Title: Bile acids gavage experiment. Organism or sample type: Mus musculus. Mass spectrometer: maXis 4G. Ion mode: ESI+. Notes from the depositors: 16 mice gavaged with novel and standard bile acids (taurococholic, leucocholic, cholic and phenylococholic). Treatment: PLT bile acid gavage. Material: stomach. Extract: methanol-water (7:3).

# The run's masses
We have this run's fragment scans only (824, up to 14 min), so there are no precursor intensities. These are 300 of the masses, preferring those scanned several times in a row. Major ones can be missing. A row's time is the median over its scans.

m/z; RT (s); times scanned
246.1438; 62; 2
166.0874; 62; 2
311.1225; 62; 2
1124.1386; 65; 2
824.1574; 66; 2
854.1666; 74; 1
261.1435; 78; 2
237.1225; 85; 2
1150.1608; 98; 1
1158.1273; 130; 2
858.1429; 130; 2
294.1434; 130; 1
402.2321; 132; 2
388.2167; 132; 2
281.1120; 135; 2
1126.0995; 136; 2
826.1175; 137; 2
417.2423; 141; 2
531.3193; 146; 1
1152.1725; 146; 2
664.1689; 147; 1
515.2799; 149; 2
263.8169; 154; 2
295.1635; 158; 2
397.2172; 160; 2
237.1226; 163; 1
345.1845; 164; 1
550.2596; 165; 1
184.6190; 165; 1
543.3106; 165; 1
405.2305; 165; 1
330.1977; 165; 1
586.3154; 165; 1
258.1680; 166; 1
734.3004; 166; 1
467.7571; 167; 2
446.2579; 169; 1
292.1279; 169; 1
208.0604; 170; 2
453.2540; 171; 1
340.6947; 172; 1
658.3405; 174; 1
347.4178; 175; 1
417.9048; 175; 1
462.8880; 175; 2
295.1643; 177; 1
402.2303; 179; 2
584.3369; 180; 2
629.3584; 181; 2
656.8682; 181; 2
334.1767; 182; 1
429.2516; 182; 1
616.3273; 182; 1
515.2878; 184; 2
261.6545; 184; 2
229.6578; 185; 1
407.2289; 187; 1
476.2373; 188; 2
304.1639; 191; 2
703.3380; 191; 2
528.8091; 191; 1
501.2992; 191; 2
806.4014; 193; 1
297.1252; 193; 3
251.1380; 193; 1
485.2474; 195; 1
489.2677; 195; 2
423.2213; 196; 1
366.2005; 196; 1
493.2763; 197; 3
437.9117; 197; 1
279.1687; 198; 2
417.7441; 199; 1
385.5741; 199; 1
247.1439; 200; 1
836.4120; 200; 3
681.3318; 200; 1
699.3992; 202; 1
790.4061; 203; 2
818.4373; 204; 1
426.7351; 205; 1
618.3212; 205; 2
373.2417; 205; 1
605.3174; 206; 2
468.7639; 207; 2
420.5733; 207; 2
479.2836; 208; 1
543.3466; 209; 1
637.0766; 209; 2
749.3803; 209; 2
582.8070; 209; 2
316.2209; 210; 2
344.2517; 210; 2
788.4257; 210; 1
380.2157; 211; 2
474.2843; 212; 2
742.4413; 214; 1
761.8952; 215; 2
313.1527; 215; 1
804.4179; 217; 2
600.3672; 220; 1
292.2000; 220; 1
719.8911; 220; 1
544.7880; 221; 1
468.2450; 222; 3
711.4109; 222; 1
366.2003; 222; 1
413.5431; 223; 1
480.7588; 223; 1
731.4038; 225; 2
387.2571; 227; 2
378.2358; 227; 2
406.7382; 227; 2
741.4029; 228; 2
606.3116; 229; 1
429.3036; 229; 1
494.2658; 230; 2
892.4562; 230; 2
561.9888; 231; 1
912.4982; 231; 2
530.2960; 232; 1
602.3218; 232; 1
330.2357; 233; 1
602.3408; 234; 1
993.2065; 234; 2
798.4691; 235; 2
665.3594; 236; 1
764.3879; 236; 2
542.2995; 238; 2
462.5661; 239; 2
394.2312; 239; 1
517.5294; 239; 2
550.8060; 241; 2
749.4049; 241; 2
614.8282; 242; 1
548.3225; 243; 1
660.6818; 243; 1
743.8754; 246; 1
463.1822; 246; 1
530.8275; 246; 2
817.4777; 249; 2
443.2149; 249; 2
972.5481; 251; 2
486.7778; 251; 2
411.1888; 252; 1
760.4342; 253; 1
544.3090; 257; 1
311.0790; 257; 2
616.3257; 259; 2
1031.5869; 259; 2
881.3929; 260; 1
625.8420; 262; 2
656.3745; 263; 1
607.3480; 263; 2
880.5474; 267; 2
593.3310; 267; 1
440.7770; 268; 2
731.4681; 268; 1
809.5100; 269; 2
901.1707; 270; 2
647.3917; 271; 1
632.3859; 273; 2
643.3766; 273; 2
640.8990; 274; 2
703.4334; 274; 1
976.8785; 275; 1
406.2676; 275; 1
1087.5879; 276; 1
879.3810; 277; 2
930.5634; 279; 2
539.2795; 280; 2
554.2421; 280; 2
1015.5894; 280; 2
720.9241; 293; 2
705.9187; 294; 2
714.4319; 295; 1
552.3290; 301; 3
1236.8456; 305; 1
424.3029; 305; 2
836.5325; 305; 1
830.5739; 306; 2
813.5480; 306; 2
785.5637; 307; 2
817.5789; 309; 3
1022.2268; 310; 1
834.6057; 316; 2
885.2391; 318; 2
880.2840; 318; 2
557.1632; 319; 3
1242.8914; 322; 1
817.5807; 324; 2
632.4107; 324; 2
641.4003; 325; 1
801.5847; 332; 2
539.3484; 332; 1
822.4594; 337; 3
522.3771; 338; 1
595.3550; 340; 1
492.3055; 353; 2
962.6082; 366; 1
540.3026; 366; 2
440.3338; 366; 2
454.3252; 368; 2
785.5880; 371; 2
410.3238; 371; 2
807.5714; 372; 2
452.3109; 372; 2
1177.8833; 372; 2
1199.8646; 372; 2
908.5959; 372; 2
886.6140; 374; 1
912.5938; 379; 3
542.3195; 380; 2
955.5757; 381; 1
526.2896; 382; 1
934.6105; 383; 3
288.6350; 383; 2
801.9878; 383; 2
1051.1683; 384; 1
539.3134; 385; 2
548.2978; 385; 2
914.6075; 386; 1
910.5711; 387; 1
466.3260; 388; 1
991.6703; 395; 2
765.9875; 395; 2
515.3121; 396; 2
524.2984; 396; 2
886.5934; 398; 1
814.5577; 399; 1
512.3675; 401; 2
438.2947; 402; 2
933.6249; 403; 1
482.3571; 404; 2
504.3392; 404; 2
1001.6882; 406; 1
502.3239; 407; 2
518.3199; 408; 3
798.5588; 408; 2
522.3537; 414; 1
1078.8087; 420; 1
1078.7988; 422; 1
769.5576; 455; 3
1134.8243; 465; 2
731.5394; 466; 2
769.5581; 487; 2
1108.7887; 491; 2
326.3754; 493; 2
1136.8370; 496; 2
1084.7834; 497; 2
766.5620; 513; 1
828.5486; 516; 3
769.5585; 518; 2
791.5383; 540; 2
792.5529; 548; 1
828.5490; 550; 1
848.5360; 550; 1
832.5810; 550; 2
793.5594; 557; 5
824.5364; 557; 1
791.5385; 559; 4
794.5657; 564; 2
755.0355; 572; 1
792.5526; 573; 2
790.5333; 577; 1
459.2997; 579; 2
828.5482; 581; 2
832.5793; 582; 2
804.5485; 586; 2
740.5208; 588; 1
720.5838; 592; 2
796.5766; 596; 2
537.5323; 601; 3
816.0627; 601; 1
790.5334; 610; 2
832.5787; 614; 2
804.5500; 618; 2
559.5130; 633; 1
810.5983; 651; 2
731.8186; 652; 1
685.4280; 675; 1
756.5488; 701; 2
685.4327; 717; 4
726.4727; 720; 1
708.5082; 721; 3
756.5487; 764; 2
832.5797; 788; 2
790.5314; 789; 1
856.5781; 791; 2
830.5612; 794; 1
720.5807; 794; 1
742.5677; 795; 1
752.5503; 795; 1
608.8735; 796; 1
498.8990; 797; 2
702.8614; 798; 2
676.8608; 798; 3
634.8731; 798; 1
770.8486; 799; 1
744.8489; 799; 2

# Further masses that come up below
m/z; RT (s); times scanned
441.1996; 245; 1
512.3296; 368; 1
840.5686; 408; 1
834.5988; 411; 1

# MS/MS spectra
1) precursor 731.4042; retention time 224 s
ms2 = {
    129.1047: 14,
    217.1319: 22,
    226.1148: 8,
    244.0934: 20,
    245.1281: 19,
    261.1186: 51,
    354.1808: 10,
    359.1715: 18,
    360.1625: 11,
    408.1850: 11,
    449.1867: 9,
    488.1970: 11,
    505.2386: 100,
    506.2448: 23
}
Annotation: Ion C35H55N8O9+, likely [M+H]+ of C35H54N8O9; structure open. This scan alone may not settle the call.
Peak assignments:
226.1148 C5H16N5O5+
245.1281 C14H17N2O2+
354.1808 C20H24N3O3+
360.1625 C12H22N7O6+
408.1850 C13H26N7O8+
488.1970 C17H28N8O9+•

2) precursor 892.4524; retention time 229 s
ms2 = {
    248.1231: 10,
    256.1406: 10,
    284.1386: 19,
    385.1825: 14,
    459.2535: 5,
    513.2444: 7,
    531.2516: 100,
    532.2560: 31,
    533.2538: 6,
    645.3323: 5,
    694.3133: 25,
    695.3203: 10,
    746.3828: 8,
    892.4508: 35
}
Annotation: Likely CC(C)C(N)C(=O)NC(C(=O)NC(Cc1ccc(O)cc1)C(=O)N1CCCC1C(=O)NC(Cc1c[nH]c2ccccc12)C(=O)NC(C(=O)NC(CCC(N)=O)C(=O)O)C(C)O)C(C)C or a close isomer (C44H61N9O11, [M+H]+).
Peak assignments:
694.3133 C29H44N9O11+
746.3828 C34H52N9O10+
892.4508 precursor

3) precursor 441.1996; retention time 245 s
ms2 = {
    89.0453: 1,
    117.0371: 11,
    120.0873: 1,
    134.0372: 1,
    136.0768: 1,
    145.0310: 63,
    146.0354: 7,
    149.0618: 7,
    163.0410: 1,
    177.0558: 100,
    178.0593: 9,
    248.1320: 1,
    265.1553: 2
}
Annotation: Likely Diferuloyl putrescine, COc1cc(C=CC(=O)NCCCCNC(=O)C=Cc2ccc(O)c(OC)c2)ccc1O (C24H28N2O6, [M+H]+). This scan alone may not settle the call.
Peak assignments:
177.0558 C10H9O3+ feruloyl acylium
Possible structures for C24H28N2O6 [M+H]+ (probability):
0.78 Diferuloyl putrescine, COc1cc(C=CC(=O)NCCCCNC(=O)C=Cc2ccc(O)c(OC)c2)ccc1O
0.22 other

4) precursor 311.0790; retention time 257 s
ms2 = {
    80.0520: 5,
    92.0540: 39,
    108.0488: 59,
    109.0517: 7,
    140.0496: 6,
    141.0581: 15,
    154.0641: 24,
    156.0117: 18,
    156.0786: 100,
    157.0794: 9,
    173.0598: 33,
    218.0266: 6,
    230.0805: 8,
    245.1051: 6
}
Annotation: C12H14N4O4S, seen as [M+H]+. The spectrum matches Sulfadimethoxine, COc1cc(NS(=O)(=O)c2ccc(N)cc2)nc(OC)n1 (MSI level 2). The spectrum does not separate it from Sulfadoxine (COc1ncnc(NS(=O)(=O)c2ccc(N)cc2)c1OC).
Peak assignments:
92.0540 C3H10NS+
108.0488 C3H10NOS+
141.0581 C10H7N+•
156.0117 C6H6NO2S+
218.0266 C11H8NO2S+ (CH7N3O2 lost)

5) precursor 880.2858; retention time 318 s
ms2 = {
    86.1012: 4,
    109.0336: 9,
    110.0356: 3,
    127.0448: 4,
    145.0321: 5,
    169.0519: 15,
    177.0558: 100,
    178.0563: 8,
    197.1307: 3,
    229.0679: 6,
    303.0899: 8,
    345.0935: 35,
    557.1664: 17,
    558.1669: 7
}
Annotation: COc1cc(C=CC(=O)OCC2OC(COC(C)=O)(OC3OC(COC(C)=O)C(OC(C)=O)C(O)C3OC(C)=O)C(OC(=O)C=Cc3ccc(O)c(OC)c3)C2O)ccc1O or a close isomer (C40H46O21, [M+NH4]+).
Peak assignments:
169.0519 C11H7NO+•
177.0558 C10H9O3+
557.1664 C28H29O12+
Possible structures for C40H46O21 [M+NH4]+ (probability):
0.40 COc1cc(C=CC(=O)OCC2OC(COC(C)=O)(OC3OC(COC(C)=O)C(OC(C)=O)C(O)C3OC(C)=O)C(OC(=O)C=Cc3ccc(O)c(OC)c3)C2O)ccc1O
0.23 COc1cc(C=CC(=O)OCC2OC(COC(C)=O)(OC3OC(COC(C)=O)C(O)C(OC(C)=O)C3OC(C)=O)C(OC(=O)C=Cc3ccc(O)c(OC)c3)C2O)ccc1O
0.17 COc1cc(C=CC(=O)OCC2OC(COC(C)=O)(OC3OC(COC(C)=O)C(OC(C)=O)C(OC(C)=O)C3O)C(OC(=O)C=Cc3ccc(O)c(OC)c3)C2O)ccc1O
0.20 other

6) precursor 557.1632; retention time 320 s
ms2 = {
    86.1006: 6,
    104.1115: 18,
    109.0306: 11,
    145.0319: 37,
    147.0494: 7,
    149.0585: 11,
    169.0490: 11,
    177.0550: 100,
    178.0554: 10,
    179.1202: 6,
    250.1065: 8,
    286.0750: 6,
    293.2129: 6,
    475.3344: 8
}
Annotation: Ion C28H29O12+, likely [M+H-H2O]+ of C28H30O13; structure open. This scan alone may not settle the call.
Peak assignments:
169.0490 C8H9O4+
177.0550 C10H9O3+

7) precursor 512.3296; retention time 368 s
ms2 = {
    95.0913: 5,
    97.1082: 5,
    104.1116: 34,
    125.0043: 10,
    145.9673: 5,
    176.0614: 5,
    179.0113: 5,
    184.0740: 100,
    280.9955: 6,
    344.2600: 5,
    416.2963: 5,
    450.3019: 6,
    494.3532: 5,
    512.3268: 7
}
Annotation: A weak lead: LPC 16:0;O, C24H50NO8P, [M+H]+. This scan alone may not settle the call.
Peak assignments:
179.0113 C5H8O5P+
184.0740 C5H15NO4P+
344.2600 C22H34NO2+

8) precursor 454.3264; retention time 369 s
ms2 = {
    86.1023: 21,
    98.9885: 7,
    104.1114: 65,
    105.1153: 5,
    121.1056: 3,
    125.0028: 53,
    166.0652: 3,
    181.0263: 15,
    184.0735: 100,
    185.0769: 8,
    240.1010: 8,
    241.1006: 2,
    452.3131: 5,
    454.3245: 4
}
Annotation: Likely the lipid LPC O-14:0 (C22H48NO6P, [M+H]+).
Peak assignments:
181.0263 C5H10O5P+
184.0735 C5H15NO4P+
454.3245 precursor

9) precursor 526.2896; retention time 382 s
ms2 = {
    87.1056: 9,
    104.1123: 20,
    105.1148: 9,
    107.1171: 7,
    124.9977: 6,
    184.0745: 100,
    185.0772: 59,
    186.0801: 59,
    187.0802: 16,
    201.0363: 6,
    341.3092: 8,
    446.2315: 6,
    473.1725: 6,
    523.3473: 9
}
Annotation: Likely the lipid LPE 22:6 (C27H44NO7P, [M+H]+). This scan alone may not settle the call.
Peak assignments:
184.0745 C5H15NO4P+
446.2315 C21H37NO7P+ (C6H8 lost)

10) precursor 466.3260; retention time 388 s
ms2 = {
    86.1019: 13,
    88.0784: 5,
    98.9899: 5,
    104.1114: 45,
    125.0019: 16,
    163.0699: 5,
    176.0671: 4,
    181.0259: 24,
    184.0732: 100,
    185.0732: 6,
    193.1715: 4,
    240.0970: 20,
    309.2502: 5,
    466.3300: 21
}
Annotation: Likely the lipid LPC O-15:1 (C23H48NO6P, [M+H]+). This scan alone may not settle the call.
Peak assignments:
181.0259 C5H10O5P+
184.0732 C5H15NO4P+
466.3300 precursor

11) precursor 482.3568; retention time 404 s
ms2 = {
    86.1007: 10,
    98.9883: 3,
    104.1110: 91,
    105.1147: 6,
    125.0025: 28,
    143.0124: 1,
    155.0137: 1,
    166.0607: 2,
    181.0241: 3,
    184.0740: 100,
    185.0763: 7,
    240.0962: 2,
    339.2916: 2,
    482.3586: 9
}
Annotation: Lipid LPC O-16:0 (C24H52NO6P, [M+H]+), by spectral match.
Peak assignments:
184.0740 C5H15NO4P+
482.3586 precursor

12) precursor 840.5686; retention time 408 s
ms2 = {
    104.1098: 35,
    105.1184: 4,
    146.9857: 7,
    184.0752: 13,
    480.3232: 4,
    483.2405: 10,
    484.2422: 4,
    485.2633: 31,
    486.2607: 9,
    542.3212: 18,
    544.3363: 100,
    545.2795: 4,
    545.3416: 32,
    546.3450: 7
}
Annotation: A weak lead: PC 36:2;O2, C44H84NO10P, [M+Na]+. This ion alone may not settle the call.
Peak assignments:
184.0752 C12H10NO+
485.2633 C23H43NaO7P+
542.3212 C26H50NNaO7P+
544.3363 C26H52NNaO7P+

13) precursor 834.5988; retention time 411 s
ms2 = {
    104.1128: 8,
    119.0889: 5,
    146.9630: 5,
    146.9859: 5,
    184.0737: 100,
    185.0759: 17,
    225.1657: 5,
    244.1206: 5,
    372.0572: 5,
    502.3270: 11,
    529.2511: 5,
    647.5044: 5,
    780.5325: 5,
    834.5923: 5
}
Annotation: Lipid PC 40:6 (C48H84NO8P, [M+H]+); chains and positions are not fixed.
Peak assignments:
184.0737 C5H15NO4P+
834.5923 precursor

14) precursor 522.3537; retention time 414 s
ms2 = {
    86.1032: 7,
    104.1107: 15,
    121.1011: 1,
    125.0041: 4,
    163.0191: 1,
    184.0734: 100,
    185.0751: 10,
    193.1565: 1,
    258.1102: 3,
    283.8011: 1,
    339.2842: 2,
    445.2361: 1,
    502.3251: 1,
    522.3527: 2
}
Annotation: [M+H]+ of LPC 18:1, C26H52NO7P; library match, given at the level the spectrum supports.
Peak assignments:
184.0734 C5H15NO4P+
522.3527 precursor

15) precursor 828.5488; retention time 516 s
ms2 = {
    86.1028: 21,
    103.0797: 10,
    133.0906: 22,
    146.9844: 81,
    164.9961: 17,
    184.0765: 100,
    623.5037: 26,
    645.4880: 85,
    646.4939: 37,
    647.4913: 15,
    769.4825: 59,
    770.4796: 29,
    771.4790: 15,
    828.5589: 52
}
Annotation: A weak lead: PC 40:9, C48H78NO8P, [M+H]+.
Peak assignments:
146.9844 C4H4O4P+
184.0765 C12H10NO+
769.4825 C45H70O8P+ (C3H9N lost)
770.4796 C44H69NO8P+ (C4H10 lost)
828.5589 precursor

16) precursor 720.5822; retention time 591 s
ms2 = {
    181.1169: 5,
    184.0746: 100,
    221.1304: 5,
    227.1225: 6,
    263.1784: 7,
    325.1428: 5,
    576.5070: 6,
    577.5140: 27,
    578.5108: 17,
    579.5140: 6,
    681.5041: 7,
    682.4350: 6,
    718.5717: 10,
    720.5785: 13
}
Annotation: ether phosphatidylcholine; PC O-32:0; C40H82NO7P; [M+H]+.
Peak assignments:
184.0746 C5H15NO4P+
221.1304 C10H22O3P+
263.1784 C13H28O3P+

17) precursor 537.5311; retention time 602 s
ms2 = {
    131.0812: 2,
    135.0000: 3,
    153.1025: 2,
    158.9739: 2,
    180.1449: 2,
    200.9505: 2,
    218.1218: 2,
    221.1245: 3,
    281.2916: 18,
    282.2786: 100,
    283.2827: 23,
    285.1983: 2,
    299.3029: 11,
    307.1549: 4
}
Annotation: Tentatively N-[2-(hexadecanoylamino)ethyl]hexadecanamide, CCCCCCCCCCCCCCCC(=O)NCCNC(=O)CCCCCCCCCCCCCCC or a related isomer (C34H68N2O2, [M+H]+). This scan alone may not settle the call.
Peak assignments:
282.2786 C18H36NO+

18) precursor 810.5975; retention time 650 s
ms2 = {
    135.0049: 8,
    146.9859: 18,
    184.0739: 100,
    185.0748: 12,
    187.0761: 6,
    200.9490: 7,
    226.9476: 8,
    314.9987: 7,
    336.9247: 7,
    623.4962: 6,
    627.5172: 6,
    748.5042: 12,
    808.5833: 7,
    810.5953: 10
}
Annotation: Likely the lipid PC 38:4 (C46H84NO8P, [M+H]+).
Peak assignments:
184.0739 C5H15NO4P+
187.0761 C12H11O2+
810.5953 precursor

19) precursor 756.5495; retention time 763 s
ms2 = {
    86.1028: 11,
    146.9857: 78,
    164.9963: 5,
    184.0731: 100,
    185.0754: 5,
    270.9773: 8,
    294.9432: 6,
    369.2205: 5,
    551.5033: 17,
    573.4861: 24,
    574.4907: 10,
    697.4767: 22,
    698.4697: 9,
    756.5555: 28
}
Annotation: Likely the lipid PC 34:3 (C42H78NO8P, [M+H]+).
Peak assignments:
184.0731 C5H15NO4P+
551.5033 C35H67O4+
573.4861 C37H65O4+
756.5555 precursor

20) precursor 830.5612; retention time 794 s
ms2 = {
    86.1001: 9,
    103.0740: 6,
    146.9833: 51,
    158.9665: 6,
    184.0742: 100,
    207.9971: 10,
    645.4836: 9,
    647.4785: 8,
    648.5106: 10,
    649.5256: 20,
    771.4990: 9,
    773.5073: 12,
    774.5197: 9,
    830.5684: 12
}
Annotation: A weak lead: PC 40:8, C48H80NO8P, [M+H]+.
Peak assignments:
184.0742 C5H15NO4P+
645.4836 C36H70O7P+
647.4785 C39H68O5P+
648.5106 C39H71NO4P+
771.4990 C45H72O8P+ (C3H9N lost)
830.5684 precursor

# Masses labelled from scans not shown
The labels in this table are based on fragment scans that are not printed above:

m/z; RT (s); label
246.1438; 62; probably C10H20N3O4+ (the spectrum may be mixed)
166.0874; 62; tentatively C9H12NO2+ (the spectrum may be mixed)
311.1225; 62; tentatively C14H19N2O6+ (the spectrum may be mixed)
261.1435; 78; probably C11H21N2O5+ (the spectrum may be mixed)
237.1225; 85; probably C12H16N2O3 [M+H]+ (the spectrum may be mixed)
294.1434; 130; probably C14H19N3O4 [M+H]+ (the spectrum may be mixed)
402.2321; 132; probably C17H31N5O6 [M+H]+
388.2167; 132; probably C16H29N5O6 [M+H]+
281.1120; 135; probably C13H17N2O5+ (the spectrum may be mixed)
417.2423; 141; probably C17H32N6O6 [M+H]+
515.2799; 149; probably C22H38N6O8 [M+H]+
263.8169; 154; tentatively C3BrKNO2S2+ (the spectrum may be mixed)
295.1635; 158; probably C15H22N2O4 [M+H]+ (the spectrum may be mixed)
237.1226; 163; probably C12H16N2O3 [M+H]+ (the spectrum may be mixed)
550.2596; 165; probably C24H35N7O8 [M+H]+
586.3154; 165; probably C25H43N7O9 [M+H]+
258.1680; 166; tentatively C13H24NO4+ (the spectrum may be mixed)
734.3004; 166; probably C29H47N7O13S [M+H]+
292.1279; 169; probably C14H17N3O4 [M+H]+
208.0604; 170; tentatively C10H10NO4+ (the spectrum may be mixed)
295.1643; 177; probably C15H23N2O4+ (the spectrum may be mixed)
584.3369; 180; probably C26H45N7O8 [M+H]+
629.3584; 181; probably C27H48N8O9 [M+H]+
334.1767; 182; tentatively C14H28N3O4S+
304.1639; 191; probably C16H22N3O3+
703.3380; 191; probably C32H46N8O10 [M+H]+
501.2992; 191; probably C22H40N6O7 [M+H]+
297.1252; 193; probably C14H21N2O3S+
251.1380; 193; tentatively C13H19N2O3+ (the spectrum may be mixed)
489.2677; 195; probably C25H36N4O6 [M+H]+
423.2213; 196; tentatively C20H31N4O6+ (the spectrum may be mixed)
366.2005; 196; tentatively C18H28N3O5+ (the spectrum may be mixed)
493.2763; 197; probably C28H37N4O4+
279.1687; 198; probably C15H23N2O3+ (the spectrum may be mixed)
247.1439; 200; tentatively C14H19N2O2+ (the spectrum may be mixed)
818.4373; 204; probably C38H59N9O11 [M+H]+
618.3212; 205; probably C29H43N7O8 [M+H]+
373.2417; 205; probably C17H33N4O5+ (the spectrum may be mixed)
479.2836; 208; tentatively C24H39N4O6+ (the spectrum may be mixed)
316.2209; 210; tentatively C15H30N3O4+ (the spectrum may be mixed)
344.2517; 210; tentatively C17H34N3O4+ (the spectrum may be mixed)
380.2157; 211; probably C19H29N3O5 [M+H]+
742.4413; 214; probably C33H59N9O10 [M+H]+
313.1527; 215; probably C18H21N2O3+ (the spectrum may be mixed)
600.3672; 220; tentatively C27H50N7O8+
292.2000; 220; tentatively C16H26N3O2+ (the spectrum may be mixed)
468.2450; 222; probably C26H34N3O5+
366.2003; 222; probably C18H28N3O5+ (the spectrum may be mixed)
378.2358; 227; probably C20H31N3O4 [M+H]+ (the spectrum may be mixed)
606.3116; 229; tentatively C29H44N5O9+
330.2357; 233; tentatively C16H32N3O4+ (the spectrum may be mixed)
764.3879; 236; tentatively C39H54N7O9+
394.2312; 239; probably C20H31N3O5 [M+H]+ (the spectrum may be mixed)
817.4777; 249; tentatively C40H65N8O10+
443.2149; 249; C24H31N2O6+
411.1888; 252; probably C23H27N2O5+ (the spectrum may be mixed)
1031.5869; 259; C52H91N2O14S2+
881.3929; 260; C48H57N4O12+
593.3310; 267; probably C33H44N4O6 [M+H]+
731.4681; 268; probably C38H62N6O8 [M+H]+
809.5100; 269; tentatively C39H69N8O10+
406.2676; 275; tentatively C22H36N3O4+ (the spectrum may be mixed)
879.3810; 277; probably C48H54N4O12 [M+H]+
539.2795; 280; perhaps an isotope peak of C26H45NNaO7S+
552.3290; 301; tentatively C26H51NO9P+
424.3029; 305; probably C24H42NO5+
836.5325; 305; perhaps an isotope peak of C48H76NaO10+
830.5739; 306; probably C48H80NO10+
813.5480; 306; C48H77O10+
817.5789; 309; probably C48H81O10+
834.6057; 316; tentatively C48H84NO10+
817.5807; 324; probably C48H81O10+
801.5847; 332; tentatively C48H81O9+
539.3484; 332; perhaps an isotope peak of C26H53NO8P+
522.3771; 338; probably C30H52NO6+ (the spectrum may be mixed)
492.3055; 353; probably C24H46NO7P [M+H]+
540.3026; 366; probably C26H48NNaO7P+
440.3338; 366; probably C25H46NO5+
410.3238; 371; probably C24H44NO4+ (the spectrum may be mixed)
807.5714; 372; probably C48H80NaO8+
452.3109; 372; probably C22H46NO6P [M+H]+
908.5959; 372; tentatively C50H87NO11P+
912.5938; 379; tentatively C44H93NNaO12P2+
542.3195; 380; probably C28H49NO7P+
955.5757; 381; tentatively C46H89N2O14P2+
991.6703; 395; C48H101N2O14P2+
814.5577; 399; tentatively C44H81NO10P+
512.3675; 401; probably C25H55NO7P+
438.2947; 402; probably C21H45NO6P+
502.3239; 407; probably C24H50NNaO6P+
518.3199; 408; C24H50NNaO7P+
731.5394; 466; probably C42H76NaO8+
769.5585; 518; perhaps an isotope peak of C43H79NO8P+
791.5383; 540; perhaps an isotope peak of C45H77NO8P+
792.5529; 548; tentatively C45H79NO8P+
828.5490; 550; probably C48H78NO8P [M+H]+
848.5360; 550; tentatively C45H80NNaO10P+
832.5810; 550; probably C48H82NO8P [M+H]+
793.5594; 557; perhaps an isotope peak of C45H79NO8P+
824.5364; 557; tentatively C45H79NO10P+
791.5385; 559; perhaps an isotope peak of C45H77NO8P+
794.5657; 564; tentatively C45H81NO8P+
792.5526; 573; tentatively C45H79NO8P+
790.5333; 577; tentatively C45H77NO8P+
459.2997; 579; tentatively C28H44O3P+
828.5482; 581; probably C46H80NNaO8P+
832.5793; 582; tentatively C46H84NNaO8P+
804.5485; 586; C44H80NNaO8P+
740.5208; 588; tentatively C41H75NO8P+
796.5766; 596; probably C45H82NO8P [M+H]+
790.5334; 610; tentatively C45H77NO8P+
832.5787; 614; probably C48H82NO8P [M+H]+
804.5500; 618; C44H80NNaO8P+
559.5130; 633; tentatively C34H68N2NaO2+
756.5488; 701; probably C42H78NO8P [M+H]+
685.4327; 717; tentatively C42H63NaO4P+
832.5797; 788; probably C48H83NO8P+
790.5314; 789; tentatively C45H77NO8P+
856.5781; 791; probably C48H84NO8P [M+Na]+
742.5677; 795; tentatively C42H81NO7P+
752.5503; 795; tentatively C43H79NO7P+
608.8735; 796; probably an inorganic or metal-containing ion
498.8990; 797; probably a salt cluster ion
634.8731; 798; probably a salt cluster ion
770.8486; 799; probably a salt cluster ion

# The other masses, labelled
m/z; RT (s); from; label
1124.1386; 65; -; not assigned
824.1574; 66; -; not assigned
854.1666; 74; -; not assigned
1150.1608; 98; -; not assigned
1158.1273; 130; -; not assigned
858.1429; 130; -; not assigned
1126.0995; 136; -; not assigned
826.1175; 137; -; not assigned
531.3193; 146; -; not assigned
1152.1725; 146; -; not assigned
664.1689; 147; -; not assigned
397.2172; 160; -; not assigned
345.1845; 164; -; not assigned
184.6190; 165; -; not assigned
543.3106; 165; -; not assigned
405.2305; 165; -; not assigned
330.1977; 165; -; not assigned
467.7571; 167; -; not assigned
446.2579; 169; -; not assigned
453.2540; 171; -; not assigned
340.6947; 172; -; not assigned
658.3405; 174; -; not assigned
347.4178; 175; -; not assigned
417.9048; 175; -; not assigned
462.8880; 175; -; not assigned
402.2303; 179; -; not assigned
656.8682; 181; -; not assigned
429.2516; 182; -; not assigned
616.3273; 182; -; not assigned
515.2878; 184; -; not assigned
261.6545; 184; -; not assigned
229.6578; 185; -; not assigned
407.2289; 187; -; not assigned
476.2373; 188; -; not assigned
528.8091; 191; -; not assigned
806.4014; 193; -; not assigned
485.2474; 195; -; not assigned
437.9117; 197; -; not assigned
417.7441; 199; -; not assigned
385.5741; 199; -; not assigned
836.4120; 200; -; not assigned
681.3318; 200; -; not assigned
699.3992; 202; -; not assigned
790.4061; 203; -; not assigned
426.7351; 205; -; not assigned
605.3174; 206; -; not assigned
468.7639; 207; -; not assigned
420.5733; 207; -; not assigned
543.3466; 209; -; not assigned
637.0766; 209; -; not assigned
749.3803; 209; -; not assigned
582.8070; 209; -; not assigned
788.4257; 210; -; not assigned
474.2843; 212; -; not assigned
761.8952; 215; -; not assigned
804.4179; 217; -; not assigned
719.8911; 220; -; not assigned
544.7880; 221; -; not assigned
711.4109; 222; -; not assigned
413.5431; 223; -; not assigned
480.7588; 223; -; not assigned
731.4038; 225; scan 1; probably C35H54N8O9 [M+H]+
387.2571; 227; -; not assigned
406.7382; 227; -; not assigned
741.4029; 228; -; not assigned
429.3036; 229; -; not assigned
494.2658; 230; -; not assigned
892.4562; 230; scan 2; likely CC(C)C(N)C(=O)NC(C(=O)NC(Cc1ccc(O)cc1)C(=O)N1CCCC1C(=O)NC(Cc1c[nH]c2ccccc12)C(=O)NC(C(=O)NC(CCC(N)=O)C(=O)O)C(C)O)C(C)C or an isomer, C44H61N9O11 [M+H]+
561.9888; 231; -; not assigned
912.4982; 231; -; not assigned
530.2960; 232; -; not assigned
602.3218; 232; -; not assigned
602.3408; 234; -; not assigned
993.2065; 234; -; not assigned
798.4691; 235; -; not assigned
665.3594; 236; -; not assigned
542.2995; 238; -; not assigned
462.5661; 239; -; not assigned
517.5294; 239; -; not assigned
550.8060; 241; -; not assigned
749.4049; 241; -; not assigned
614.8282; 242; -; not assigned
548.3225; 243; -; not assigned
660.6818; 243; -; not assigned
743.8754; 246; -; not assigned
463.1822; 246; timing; probably [M+Na]+ of the molecule that gives 441.1996 (likely Diferuloyl putrescine)
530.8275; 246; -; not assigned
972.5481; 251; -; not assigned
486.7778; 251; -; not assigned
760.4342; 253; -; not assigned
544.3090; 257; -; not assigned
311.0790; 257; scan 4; putatively Sulfadimethoxine or an isomer, C12H14N4O4S [M+H]+, often an added standard
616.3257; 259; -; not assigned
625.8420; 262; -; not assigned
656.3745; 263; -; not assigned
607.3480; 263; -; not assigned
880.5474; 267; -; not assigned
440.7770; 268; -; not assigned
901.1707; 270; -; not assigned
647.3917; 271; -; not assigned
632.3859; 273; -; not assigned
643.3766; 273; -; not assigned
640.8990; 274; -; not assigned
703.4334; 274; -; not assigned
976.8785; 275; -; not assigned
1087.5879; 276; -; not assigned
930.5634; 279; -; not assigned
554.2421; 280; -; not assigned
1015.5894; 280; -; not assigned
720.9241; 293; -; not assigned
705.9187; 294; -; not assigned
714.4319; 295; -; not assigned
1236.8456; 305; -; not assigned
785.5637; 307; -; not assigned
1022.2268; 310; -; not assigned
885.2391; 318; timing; probably [M+Na]+ of the molecule that gives 880.2840 (C40H46O21)
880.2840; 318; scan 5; COc1cc(C=CC(=O)OCC2OC(COC(C)=O)(OC3OC(COC(C)=O)C(OC(C)=O)C(O)C3OC(C)=O)C(OC(=O)C=Cc3ccc(O)c(OC)c3)C2O)ccc1O or an isomer, C40H46O21 [M+NH4]+
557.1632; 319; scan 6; probably C28H30O13 [M+H-H2O]+
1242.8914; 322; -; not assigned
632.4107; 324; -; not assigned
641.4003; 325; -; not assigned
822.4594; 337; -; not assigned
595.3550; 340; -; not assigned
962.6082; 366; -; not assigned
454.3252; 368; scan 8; likely LPC O-14:0, C22H48NO6P [M+H]+
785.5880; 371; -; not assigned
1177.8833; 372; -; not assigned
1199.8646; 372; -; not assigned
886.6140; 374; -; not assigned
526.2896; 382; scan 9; likely LPE 22:6, C27H44NO7P [M+H]+
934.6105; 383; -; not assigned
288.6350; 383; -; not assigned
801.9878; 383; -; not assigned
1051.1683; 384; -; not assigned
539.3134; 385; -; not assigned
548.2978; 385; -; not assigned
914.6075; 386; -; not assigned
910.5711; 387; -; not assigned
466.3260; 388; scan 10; likely LPC O-15:1, C23H48NO6P [M+H]+
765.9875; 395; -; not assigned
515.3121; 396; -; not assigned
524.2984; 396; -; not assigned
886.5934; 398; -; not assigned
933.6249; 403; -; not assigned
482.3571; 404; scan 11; putatively LPC O-16:0, C24H52NO6P [M+H]+
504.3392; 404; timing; probably [M+Na]+ of the molecule that gives 482.3571 (putatively LPC O-16:0)
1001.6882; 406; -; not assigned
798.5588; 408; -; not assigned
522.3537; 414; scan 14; putatively LPC 18:1, C26H52NO7P [M+H]+
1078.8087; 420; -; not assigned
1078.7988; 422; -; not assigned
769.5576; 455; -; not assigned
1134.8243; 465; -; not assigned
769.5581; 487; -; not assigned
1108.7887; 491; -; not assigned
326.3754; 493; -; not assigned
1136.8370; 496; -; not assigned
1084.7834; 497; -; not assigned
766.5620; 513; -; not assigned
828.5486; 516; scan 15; tentatively PC 40:9, C48H78NO8P [M+H]+
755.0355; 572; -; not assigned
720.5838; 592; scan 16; PC O-32:0, C40H82NO7P [M+H]+
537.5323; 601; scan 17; tentatively N-[2-(hexadecanoylamino)ethyl]hexadecanamide or an isomer, C34H68N2O2 [M+H]+, usually a lab contaminant
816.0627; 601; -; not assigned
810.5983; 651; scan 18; likely PC 38:4, C46H84NO8P [M+H]+
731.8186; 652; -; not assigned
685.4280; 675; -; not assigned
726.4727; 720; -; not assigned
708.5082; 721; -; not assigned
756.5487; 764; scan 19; likely PC 34:3, C42H78NO8P [M+H]+
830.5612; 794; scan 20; tentatively PC 40:8, C48H80NO8P [M+H]+
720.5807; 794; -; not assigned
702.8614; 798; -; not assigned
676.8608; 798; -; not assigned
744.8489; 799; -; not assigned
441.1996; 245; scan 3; likely Diferuloyl putrescine, C24H28N2O6 [M+H]+
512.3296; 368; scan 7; tentatively LPC 16:0;O, C24H50NO8P [M+H]+
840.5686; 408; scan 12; tentatively PC 36:2;O2, C44H84NO10P [M+Na]+
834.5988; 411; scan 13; PC 40:6, C48H84NO8P [M+H]+

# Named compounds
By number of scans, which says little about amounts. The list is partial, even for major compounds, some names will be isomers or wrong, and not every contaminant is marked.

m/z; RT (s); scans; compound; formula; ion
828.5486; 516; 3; tentatively PC 40:9; C48H78NO8P; [M+H]+
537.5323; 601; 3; tentatively N-[2-(hexadecanoylamino)ethyl]hexadecanamide or an isomer, usually a lab contaminant; C34H68N2O2; [M+H]+
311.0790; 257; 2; putatively Sulfadimethoxine or an isomer, often an added standard; C12H14N4O4S; [M+H]+
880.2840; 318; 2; COc1cc(C=CC(=O)OCC2OC(COC(C)=O)(OC3OC(COC(C)=O)C(OC(C)=O)C(O)C3OC(C)=O)C(OC(=O)C=Cc3ccc(O)c(OC)c3)C2O)ccc1O or an isomer; C40H46O21; [M+NH4]+
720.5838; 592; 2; PC O-32:0; C40H82NO7P; [M+H]+
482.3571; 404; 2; putatively LPC O-16:0; C24H52NO6P; [M+H]+
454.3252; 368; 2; likely LPC O-14:0; C22H48NO6P; [M+H]+
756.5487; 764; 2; likely PC 34:3; C42H78NO8P; [M+H]+
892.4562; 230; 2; likely CC(C)C(N)C(=O)NC(C(=O)NC(Cc1ccc(O)cc1)C(=O)N1CCCC1C(=O)NC(Cc1c[nH]c2ccccc12)C(=O)NC(C(=O)NC(CCC(N)=O)C(=O)O)C(C)O)C(C)C or an isomer; C44H61N9O11; [M+H]+
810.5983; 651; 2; likely PC 38:4; C46H84NO8P; [M+H]+
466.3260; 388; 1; likely LPC O-15:1; C23H48NO6P; [M+H]+
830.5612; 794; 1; tentatively PC 40:8; C48H80NO8P; [M+H]+
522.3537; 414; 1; putatively LPC 18:1; C26H52NO7P; [M+H]+
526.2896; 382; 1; likely LPE 22:6; C27H44NO7P; [M+H]+
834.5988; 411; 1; PC 40:6; C48H84NO8P; [M+H]+
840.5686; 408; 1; tentatively PC 36:2;O2; C44H84NO10P; [M+Na]+
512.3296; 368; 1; tentatively LPC 16:0;O; C24H50NO8P; [M+H]+
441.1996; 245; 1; likely Diferuloyl putrescine; C24H28N2O6; [M+H]+